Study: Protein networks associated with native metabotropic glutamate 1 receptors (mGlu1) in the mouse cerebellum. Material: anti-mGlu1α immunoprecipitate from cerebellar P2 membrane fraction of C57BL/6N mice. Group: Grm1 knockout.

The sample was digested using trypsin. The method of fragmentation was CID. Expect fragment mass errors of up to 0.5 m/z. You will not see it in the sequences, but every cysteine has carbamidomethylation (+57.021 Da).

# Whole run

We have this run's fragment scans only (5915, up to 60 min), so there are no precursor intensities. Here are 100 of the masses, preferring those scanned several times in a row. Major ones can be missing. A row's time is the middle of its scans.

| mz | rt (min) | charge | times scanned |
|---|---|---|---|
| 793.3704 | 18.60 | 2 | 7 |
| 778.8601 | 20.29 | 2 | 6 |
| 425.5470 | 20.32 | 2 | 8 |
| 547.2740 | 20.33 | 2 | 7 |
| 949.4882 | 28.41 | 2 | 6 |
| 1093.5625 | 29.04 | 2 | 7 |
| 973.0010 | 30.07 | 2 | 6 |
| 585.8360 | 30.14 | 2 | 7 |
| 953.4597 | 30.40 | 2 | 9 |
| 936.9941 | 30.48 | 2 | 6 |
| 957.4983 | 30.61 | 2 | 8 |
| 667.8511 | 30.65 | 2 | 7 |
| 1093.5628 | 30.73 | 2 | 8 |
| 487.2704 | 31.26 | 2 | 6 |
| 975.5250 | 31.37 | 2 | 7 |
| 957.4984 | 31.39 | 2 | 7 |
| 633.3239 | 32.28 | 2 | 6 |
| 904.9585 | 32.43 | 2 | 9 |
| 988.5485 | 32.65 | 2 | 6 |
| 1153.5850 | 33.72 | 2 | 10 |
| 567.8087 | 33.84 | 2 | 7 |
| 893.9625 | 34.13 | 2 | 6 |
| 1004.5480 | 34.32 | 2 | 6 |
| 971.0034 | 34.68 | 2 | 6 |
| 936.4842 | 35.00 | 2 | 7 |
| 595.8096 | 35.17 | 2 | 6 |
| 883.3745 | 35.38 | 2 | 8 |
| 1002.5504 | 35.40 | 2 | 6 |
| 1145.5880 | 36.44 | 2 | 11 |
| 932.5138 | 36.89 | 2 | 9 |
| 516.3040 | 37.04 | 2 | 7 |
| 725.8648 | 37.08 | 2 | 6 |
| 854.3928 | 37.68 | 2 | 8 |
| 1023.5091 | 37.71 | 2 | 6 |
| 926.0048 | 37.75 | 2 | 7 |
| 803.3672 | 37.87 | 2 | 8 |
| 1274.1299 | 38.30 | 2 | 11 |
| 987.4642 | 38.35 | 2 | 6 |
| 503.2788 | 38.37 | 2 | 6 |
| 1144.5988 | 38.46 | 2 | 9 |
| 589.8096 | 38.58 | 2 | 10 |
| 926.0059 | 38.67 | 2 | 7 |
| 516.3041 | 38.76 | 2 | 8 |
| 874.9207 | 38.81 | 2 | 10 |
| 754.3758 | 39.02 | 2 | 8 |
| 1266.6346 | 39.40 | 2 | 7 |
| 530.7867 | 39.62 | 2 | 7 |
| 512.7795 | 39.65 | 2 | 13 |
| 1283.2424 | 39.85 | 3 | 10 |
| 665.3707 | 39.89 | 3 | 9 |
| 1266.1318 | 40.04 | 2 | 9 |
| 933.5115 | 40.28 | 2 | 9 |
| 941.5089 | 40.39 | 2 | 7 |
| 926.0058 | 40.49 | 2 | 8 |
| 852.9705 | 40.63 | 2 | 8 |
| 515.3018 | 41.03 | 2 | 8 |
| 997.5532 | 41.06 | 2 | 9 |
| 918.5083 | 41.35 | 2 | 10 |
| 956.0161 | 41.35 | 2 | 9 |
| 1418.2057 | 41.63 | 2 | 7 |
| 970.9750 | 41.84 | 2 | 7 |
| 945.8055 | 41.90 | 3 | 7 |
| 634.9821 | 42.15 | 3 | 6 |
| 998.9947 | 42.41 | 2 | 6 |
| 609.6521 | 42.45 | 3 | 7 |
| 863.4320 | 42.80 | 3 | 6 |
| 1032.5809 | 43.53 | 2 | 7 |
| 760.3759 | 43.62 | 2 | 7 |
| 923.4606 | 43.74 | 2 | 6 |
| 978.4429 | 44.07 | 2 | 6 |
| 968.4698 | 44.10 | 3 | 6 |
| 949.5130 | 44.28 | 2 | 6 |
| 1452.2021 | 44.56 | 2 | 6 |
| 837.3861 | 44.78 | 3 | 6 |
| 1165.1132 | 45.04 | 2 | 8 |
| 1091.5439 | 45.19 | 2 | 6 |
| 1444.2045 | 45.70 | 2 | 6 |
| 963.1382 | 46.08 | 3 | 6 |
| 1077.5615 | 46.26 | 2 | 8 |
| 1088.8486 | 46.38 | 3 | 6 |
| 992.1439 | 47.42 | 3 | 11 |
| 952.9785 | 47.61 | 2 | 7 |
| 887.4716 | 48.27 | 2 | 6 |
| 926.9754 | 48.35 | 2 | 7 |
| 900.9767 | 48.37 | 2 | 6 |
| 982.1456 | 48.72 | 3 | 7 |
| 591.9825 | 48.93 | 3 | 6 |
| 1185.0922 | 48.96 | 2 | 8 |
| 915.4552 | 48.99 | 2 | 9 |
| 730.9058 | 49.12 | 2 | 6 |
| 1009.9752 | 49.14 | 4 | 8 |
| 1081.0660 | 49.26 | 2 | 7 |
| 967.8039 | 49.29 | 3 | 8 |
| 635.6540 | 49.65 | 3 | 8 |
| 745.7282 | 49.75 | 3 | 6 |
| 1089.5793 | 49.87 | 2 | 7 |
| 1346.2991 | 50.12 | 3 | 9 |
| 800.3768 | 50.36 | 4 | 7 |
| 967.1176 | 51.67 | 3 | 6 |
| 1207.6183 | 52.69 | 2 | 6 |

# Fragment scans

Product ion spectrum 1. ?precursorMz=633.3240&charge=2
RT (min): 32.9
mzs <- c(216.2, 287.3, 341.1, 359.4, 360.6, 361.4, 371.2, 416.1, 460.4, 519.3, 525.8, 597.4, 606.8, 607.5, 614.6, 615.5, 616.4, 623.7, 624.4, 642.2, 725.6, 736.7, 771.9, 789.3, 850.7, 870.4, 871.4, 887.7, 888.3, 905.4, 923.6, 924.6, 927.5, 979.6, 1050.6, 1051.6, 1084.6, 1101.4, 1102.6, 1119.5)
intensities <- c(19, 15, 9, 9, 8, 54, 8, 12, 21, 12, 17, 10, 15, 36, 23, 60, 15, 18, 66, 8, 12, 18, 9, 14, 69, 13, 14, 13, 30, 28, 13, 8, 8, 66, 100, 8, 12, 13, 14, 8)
Suggested sequence: TNAENEFVTIK
Conf.: 0.99
Lower-ranked matches: n/a
Annotated peaks: 1050.6 (y9) | 850.7 (y7) | 979.6 (y8) | 624.4 (parent-H2O++) | 361.4 (y3) | 607.5 (y5) | 905.4 (b8) | 460.4 (y4) | 216.2 (b2) | 736.7 (y6) | 287.3 (b3) | 1102.6 (b10-NH3) | 1051.6 (y9 M+1) | 1119.5 (b10) | 642.2 (b6-NH3)

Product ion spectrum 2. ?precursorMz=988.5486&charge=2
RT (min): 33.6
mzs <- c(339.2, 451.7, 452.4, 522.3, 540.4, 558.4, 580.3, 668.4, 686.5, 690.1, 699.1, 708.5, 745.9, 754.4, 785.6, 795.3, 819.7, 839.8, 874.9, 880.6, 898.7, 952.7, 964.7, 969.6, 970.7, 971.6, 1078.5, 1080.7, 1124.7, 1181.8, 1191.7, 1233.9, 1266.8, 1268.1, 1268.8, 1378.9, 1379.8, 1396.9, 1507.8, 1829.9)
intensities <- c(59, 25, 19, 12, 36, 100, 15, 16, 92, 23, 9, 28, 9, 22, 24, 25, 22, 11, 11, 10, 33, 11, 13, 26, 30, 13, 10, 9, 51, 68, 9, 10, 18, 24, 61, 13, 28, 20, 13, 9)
Suggested sequence: (-17.03)-QVQLQQSGPELVKPGASVK
Conf.: 0.99
Lower-ranked matches: n/a
Annotated peaks: 558.4 (y6) | 686.5 (y7) | 1181.8 (y12) | 1268.8 (y13) | 339.2 (b3) | 1124.7 (y11) | 540.4 (y6-H2O) | 898.7 (y9) | 708.5 (b6) | 1379.8 (y14-NH3) | 795.3 (b7) | 785.6 (y8) | 690.1 (y14-H2O++) | 819.7 (y16++) | 1396.9 (y14) | 452.4 (b4) | 580.3 (b5) | 1378.9 (y14-H2O) | 1507.8 (y15-NH3) | 1078.5 (b10) | 880.6 (y9-H2O) | 1191.7 (b11) | 699.1 (y14++)

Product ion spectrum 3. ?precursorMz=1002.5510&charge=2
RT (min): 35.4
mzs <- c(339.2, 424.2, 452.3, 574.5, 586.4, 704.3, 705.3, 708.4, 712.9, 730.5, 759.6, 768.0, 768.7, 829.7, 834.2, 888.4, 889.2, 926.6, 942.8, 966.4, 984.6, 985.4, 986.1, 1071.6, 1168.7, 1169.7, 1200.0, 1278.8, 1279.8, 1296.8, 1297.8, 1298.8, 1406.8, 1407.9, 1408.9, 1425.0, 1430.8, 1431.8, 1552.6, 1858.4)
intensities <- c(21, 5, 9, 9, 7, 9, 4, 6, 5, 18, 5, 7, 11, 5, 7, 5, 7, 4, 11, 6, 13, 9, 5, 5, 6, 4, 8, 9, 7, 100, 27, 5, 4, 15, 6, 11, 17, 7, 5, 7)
Suggested sequence: (-17.03)-QVQLQQPGAELVRPGSSVK
Conf.: 0.99
Lower-ranked matches: n/a
Annotated peaks: 1296.8 (y13) | 1297.8 (y13 M+1) | 339.2 (b3) | 730.5 (y7) | 1430.8 (b13) | 1407.9 (y14-NH3) | 942.8 (y9) | 1425.0 (y14) | 574.5 (y6) | 452.3 (b4) | 704.3 (y14-H2O++) | 1278.8 (y13-H2O) | 1200.0 (y12) | 768.0 (y15-H2O++) | 1431.8 (b13 M+1) | 1408.9 (y14-NH3 M+1) | 708.4 (b6) | 1071.6 (y10) | 424.2 (a4) | 829.7 (y8) | 1406.8 (y14-H2O)

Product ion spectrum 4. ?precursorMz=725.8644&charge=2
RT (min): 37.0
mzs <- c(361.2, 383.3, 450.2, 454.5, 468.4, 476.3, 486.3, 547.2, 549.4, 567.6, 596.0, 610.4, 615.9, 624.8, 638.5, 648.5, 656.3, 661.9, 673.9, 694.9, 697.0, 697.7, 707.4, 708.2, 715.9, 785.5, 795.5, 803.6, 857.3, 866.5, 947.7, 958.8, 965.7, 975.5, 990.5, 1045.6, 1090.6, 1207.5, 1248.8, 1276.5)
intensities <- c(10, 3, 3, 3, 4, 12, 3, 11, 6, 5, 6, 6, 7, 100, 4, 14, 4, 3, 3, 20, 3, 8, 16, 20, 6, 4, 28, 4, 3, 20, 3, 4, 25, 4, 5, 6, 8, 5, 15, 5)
Suggested sequence: TTPSVVAFTADGER
Conf.: 0.99
Lower-ranked matches: n/a
Annotated peaks: 624.8 (y12++) | 795.5 (y7) | 965.7 (y9) | 866.5 (y8) | 1248.8 (y12) | 648.5 (y6) | 476.3 (y4) | 547.2 (y5) | 361.2 (y3) | 1090.6 (b11) | 1276.5 (b13) | 785.5 (b8-H2O) | 468.4 (b5-H2O) | 803.6 (b8) | 656.3 (b7) | 638.5 (b7-H2O) | 975.5 (b10) | 486.3 (b5)

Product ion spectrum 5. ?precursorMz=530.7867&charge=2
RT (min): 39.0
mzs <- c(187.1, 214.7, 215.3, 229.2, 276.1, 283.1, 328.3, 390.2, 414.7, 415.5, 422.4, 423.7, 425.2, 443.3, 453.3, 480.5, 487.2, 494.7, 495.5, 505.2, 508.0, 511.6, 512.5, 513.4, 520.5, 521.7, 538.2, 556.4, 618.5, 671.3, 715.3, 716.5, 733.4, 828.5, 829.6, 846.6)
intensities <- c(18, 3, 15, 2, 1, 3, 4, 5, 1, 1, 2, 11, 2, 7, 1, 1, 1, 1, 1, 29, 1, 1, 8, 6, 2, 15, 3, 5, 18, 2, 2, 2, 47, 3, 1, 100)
Suggested sequence: TLLDIDNTR
Conf.: 0.99
Lower-ranked matches: n/a
Annotated peaks: 846.6 (y7) | 733.4 (y6) | 505.2 (y4) | 618.5 (y5) | 187.1 (a2) | 521.7 (parent-H2O++) | 215.3 (b2) | 423.7 (y7++) | 443.3 (b4) | 556.4 (b5) | 390.2 (y3) | 328.3 (b3) | 538.2 (b5-H2O) | 828.5 (y7-H2O) | 425.2 (b4-H2O) | 671.3 (b6) | 829.6 (y7-H2O M+1)

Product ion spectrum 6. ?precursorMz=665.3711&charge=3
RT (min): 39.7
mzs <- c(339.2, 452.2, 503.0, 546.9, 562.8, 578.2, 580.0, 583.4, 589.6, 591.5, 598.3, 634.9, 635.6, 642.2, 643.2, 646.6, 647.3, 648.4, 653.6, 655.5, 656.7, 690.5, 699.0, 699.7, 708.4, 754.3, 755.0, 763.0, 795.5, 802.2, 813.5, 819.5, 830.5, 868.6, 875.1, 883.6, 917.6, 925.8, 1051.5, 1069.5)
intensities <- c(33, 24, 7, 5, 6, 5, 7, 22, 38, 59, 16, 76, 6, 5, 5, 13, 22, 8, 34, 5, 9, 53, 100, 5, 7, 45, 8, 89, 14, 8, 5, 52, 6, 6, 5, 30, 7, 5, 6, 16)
Suggested sequence: EVQLQQSGPELVKPGASVK
Conf.: 0.99
Lower-ranked matches: n/a
Annotated peaks: 699.0 (y14++) | 763.0 (y15++) | 634.9 (y13++) | 591.5 (y12++) | 819.5 (y16++) | 589.6 (y17+++) | 339.2 (b3-H2O) | 883.6 (y17++) | 452.2 (b4-H2O) | 598.3 (b5) | 795.5 (b7-H2O) | 708.4 (b6-H2O) | 562.8 (y11++) | 813.5 (b7) | 546.9 (y16+++)

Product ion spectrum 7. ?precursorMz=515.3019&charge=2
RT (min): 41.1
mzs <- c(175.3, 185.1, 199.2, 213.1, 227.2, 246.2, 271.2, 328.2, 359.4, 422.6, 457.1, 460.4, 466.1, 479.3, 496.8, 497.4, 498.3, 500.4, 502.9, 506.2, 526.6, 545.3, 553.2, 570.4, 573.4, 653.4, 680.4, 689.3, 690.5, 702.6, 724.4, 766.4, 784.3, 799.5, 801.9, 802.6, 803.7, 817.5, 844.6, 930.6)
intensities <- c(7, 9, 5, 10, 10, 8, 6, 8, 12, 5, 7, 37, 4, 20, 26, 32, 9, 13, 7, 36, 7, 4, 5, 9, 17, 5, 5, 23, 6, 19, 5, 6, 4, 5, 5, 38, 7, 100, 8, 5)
Suggested sequence: VLDELTLAR
Conf.: 0.99
Lower-ranked matches: n/a
Annotated peaks: 817.5 (y7) | 460.4 (y4) | 506.2 (parent-H2O++) | 702.6 (y6) | 573.4 (y5) | 359.4 (y3) | 213.1 (b2) | 570.4 (b5) | 185.1 (a2) | 328.2 (b3) | 246.2 (y2) | 175.3 (y1) | 766.4 (b7-H2O) | 799.5 (y7-H2O) | 930.6 (y8) | 653.4 (b6-H2O) | 466.1 (y8++) | 784.3 (b7)

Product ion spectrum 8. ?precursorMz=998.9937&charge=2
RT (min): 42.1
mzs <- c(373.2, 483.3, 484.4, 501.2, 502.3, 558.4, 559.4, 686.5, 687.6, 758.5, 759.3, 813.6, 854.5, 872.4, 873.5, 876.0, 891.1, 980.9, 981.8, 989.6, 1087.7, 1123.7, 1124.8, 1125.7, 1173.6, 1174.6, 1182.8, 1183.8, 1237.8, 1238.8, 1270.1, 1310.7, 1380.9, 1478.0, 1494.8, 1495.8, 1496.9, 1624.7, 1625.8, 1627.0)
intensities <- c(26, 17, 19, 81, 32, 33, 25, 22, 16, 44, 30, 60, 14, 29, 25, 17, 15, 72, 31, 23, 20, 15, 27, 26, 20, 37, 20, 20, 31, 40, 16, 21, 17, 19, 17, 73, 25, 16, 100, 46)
Suggested sequence: ELTTEIDNNIEQISSYK
Conf.: 0.60
Lower-ranked matches: none of these (0.40)
Annotated peaks: 1495.8 (b13-H2O) | 1496.9 (b13-H2O M+1) | 1310.7 (y11) | 484.4 (y4 or y8++) | 854.5 (y7)

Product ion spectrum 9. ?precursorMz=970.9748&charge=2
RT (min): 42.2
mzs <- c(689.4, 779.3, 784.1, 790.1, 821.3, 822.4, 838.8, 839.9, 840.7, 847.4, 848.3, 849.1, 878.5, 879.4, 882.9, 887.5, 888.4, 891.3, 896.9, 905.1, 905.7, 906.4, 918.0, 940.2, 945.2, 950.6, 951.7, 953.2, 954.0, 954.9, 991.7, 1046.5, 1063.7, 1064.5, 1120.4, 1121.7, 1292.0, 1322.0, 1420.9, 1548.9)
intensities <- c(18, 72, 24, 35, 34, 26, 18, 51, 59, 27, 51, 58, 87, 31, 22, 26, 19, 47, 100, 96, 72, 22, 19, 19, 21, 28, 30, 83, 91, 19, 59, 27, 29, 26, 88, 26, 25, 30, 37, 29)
Suggested sequence: LGEHNIDVLEGNEQFIN
Conf.: 0.99
Lower-ranked matches: n/a
Annotated peaks: 905.1 (b16++) | 878.5 (b8) | 779.3 (b7) | 991.7 (b9) | 1420.9 (b13) | 821.3 (y7 or y14++) | 879.4 (b8 M+1) | 1548.9 (b14) | 1063.7 (y9) | 950.6 (y8) | 1292.0 (b12)

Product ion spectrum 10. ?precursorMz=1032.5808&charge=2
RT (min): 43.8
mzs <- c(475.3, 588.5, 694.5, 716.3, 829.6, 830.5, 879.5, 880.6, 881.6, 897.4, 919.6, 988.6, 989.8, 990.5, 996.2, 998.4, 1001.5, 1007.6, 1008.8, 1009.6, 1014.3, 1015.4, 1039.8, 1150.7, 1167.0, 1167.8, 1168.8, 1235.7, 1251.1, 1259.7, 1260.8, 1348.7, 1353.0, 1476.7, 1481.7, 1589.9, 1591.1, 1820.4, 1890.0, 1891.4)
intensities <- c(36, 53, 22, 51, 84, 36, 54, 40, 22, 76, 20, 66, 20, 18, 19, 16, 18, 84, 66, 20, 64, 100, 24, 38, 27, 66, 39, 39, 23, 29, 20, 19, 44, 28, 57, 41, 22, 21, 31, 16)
Suggested sequence: IIAATIENAQPILQIDNAR
Conf.: 0.99
Lower-ranked matches: n/a
Annotated peaks: 829.6 (y7) | 1007.6 (b10-H2O) | 897.4 (b9) | 1167.8 (y10) | 1481.7 (y13) | 879.5 (b9-H2O) | 588.5 (y5) | 716.3 (y6) | 1353.0 (y12) | 1589.9 (b15) | 1235.7 (b12) | 1168.8 (y10 M+1) | 830.5 (y7 M+1) | 475.3 (y4) | 1890.0 (b18) | 1476.7 (b14) | 1039.8 (y9) | 1591.1 (b15 M+1) | 694.5 (b7-H2O) | 919.6 (y17++) | 1348.7 (b13)

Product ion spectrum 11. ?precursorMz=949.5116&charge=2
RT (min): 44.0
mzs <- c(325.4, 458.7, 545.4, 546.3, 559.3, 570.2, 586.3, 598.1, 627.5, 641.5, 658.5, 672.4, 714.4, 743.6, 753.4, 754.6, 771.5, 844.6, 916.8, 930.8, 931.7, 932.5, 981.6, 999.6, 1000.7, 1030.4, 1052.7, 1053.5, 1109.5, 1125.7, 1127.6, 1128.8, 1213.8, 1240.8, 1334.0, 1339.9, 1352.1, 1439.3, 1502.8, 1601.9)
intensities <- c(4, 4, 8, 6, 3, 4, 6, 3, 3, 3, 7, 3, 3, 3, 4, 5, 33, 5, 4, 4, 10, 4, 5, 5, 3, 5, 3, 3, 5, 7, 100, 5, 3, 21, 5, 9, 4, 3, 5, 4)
Suggested sequence: APQVYVLPPPAEEMTKK
Conf.: 0.90
Lower-ranked matches: n/a
Annotated peaks: 1127.6 (y10) | 771.5 (b7) | 1240.8 (y11) | 1339.9 (y12) | 658.5 (b6) | 1109.5 (y10-H2O) | 1502.8 (y13) | 754.6 (b7-NH3) | 1128.8 (y10 M+1) | 1030.4 (y9) | 753.4 (b7-H2O) | 1601.9 (y14) | 743.6 (a7) | 559.3 (b5) | 641.5 (b6-NH3)

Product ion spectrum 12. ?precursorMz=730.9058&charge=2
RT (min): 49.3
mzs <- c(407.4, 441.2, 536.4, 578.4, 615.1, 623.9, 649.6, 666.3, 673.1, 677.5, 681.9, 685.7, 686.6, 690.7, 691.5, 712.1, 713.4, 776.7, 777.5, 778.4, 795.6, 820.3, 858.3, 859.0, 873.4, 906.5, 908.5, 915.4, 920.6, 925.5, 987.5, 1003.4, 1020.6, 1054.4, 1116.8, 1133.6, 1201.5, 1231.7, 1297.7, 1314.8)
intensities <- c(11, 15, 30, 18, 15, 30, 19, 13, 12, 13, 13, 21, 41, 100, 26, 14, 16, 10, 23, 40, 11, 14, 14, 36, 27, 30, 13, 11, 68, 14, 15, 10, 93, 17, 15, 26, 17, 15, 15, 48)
Suggested sequence: VDLLNQEIEFLK
Conf.: 0.99
Lower-ranked matches: n/a
Annotated peaks: 1020.6 (y8) | 1314.8 (b11) | 778.4 (y6) | 536.4 (y4) | 623.9 (y10++) | 906.5 (y7) | 1133.6 (y9) | 649.6 (y5) | 1201.5 (b10) | 1054.4 (b9) | 1297.7 (b11-NH3) | 441.2 (b4) | 925.5 (b8) | 666.3 (b6-NH3) | 908.5 (b8-NH3) | 407.4 (y3) | 1003.4 (y8-NH3)

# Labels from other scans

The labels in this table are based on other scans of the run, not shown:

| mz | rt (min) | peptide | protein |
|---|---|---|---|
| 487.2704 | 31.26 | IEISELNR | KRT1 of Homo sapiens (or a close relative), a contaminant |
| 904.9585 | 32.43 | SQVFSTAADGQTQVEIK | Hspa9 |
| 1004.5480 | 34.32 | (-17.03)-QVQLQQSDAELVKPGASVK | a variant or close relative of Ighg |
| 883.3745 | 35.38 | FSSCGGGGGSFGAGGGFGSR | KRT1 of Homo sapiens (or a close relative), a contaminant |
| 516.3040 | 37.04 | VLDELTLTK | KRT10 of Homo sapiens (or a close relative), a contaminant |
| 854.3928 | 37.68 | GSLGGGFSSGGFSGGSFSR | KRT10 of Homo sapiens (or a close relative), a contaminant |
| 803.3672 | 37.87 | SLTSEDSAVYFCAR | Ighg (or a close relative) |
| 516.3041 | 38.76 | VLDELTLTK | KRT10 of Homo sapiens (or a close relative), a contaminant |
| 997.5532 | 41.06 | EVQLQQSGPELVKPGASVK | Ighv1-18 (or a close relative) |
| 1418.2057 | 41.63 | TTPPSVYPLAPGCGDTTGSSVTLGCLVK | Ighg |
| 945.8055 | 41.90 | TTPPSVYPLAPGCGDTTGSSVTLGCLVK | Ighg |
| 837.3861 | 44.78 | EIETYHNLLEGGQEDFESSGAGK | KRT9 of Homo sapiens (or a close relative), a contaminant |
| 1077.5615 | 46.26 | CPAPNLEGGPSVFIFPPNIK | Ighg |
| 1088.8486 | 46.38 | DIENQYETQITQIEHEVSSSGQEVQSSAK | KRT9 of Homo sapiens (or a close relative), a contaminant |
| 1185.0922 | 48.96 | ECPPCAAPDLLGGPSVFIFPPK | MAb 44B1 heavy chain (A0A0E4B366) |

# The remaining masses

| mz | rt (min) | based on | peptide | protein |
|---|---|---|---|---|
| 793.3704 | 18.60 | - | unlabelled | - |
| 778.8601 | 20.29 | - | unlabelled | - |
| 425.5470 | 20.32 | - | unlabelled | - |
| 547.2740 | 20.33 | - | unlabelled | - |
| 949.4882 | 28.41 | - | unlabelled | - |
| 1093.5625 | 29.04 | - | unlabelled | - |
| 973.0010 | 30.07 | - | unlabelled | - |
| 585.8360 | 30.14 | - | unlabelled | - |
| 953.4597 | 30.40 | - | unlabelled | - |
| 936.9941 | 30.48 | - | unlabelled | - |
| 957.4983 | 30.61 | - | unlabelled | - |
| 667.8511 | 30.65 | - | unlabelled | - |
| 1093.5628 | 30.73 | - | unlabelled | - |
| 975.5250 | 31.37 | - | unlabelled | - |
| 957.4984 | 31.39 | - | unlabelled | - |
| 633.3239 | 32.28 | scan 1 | TNAENEFVTIK | KRT1 of Homo sapiens (or a close relative), a contaminant |
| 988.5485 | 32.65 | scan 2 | (-17.03)-QVQLQQSGPELVKPGASVK | a variant or close relative of Ighg |
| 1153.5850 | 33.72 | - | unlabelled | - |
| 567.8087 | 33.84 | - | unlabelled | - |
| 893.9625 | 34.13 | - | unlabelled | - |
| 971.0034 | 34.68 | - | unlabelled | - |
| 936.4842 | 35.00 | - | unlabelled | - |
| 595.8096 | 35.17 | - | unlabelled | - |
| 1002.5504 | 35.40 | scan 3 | (-17.03)-QVQLQQPGAELVRPGSSVK | a variant or close relative of Igh |
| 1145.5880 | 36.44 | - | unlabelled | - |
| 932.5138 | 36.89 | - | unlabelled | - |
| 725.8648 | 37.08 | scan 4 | TTPSVVAFTADGER | Hspa9 |
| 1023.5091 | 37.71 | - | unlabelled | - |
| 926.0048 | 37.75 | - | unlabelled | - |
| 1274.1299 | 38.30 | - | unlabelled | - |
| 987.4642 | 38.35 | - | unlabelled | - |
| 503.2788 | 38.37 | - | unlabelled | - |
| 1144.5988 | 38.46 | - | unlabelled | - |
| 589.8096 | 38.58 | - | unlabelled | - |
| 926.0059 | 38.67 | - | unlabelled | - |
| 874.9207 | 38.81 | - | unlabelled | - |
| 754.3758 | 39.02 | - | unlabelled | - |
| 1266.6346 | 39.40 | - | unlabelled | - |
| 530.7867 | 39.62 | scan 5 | TLLDIDNTR | KRT9 of Homo sapiens (or a close relative), a contaminant |
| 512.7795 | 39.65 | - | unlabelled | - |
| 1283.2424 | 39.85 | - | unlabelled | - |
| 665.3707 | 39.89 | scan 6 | EVQLQQSGPELVKPGASVK | Ighv1-18 (or a close relative) |
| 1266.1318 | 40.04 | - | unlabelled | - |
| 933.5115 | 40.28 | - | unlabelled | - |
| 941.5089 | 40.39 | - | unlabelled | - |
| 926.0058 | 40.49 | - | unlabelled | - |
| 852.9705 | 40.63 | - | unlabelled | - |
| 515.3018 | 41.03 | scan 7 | VLDELTLAR | KRT14 of Homo sapiens (or a close relative), a contaminant |
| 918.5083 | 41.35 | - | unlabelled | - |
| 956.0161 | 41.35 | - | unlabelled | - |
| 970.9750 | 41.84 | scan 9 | LGEHNIDVLEGNEQFIN | Trypsin (P00761) of Sus scrofa, a contaminant |
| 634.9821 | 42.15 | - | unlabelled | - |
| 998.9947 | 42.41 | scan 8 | ELTTEIDNNIEQISSYK (uncertain) | KRT10 of Homo sapiens (or a close relative), a contaminant, if the peptide is right |
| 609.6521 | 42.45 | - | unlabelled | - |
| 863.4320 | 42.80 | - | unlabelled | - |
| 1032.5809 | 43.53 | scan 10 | IIAATIENAQPILQIDNAR | KRT16 of Homo sapiens (or a close relative), a contaminant |
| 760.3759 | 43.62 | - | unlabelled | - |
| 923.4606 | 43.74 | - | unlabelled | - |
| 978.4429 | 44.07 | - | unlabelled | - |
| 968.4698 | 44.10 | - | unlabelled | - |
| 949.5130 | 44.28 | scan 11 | APQVYVLPPPAEEMTKK | MAb 44B1 heavy chain (A0A0E4B366) |
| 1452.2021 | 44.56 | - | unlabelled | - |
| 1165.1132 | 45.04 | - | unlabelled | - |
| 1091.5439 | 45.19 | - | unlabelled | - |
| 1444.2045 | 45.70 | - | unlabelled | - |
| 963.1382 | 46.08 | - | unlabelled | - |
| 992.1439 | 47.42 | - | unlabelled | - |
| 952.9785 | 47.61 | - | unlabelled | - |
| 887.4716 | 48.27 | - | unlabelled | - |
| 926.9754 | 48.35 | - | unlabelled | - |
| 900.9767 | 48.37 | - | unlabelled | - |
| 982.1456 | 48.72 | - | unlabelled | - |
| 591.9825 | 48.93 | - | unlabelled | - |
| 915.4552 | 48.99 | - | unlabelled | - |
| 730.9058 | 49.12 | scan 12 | VDLLNQEIEFLK | KRT2 of Homo sapiens (or a close relative), a contaminant |
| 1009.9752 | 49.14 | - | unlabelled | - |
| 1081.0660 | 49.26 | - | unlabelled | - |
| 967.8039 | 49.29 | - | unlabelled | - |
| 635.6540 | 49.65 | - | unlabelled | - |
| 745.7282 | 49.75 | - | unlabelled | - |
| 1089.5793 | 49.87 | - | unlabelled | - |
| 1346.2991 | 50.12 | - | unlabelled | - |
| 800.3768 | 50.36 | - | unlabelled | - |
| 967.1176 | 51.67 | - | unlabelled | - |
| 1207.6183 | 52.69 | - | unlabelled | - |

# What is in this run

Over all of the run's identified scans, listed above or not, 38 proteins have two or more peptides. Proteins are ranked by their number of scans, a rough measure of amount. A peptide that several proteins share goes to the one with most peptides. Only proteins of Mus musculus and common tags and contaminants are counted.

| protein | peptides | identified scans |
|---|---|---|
| Keratin, type II cytoskeletal 1 (KRT1, P04264, Homo sapiens), a common contaminant | 29 | 193 |
| Ighg protein (Ighg, Q8R3H6) | 18 | 152 |
| Keratin, type I cytoskeletal 10 (KRT10, P13645, Homo sapiens), a common contaminant | 28 | 108 |
| MAb 44B1 heavy chain (HC, A0A0E4B366) | 8 | 105 |
| Stress-70 protein, mitochondrial (Hspa9, P38647) | 17 | 90 |
| ENSMUSG00000076577 protein (Igkv8-30, Q52L64) | 16 | 81 |
| Keratin, type I cytoskeletal 9 (KRT9, P35527, Homo sapiens), a common contaminant | 19 | 79 |
| Dynamin-1 (Dnm1, P39053) | 23 | 53 |
| Keratin, type II cytoskeletal 2 epidermal (KRT2, P35908, Homo sapiens), a common contaminant | 19 | 51 |
| Keratin, type II cytoskeletal 6A (KRT6A, P02538, Homo sapiens), a common contaminant | 19 | 38 |
| Ig gamma-3 chain C region (P03987) | 5 | 35 |
| Trypsin (P00761, Sus scrofa), a common contaminant | 3 | 31 |
| Keratin, type I cytoskeletal 14 (KRT14, P02533, Homo sapiens), a common contaminant | 14 | 27 |
| Immunoglobulin heavy variable V1-18 (Ighv1-18, A0A0A6YXN4) | 2 | 23 |
| Keratin, type I cytoskeletal 16 (KRT16, P08779, Homo sapiens), a common contaminant | 6 | 18 |
| LOC207685 protein (Iglv2, A4FU62) | 4 | 15 |
| Igh protein (Igh, Q58E56) (or a close relative) | 2 | 15 |
| Lamin-B2 (Lmnb2, P21619) | 8 | 10 |
| Keratin, type II cytoskeletal 5 (KRT5, P13647, Homo sapiens), a common contaminant | 6 | 8 |
| Actin, cytoplasmic 2 (Actg1, P63260) (or a close relative) | 5 | 6 |
| Alpha-internexin (Ina, P46660) | 5 | 6 |
| Immunoglobulin kappa variable 6-15 (Igkv6-15, A0A140T8M5) | 3 | 6 |
| Ig kappa chain V-III region PC 7769 (P01669) | 2 | 6 |
| Lamin-B1 (Lmnb1, P14733) | 4 | 4 |
| Alpha-crystallin B chain (Cryab, P23927) | 3 | 4 |
| ATP synthase F(1) complex subunit alpha, mitochondrial (Atp5f1a, Q03265) | 3 | 4 |
| Ig heavy chain V-III region A4 (P01796) | 2 | 4 |
| Inositol 1,4,5-trisphosphate-gated calcium channel ITPR1 (Itpr1, P11881) | 3 | 3 |
| ADP/ATP translocase 1 (Slc25a4, P48962) | 2 | 3 |
| Ig-like domain-containing protein (Q5XFY8) (or a close relative) | 2 | 3 |
| Anti-V3 immunglobulin heavy chain (A0A978W7D4) | 2 | 3 |
| MAb 31C6 heavy chain (HC, A0A0B6VMB2) | 2 | 3 |
| Keratin, type II cytoskeletal 5 (Krt5, Q922U2), a common contaminant | 2 | 2 |
| Myelin proteolipid protein (Plp1, P60202) | 2 | 2 |
| Protein VAC14 homolog (Vac14, Q80WQ2) | 2 | 2 |
| Albumin (ALB, P02769, Bos taurus), a common contaminant | 2 | 2 |
| Keratin, type II cytoskeletal 6B (KRT6B, P04259, Homo sapiens), a common contaminant | 2 | 2 |
| Ig-like domain-containing protein (I6L991) | 2 | 2 |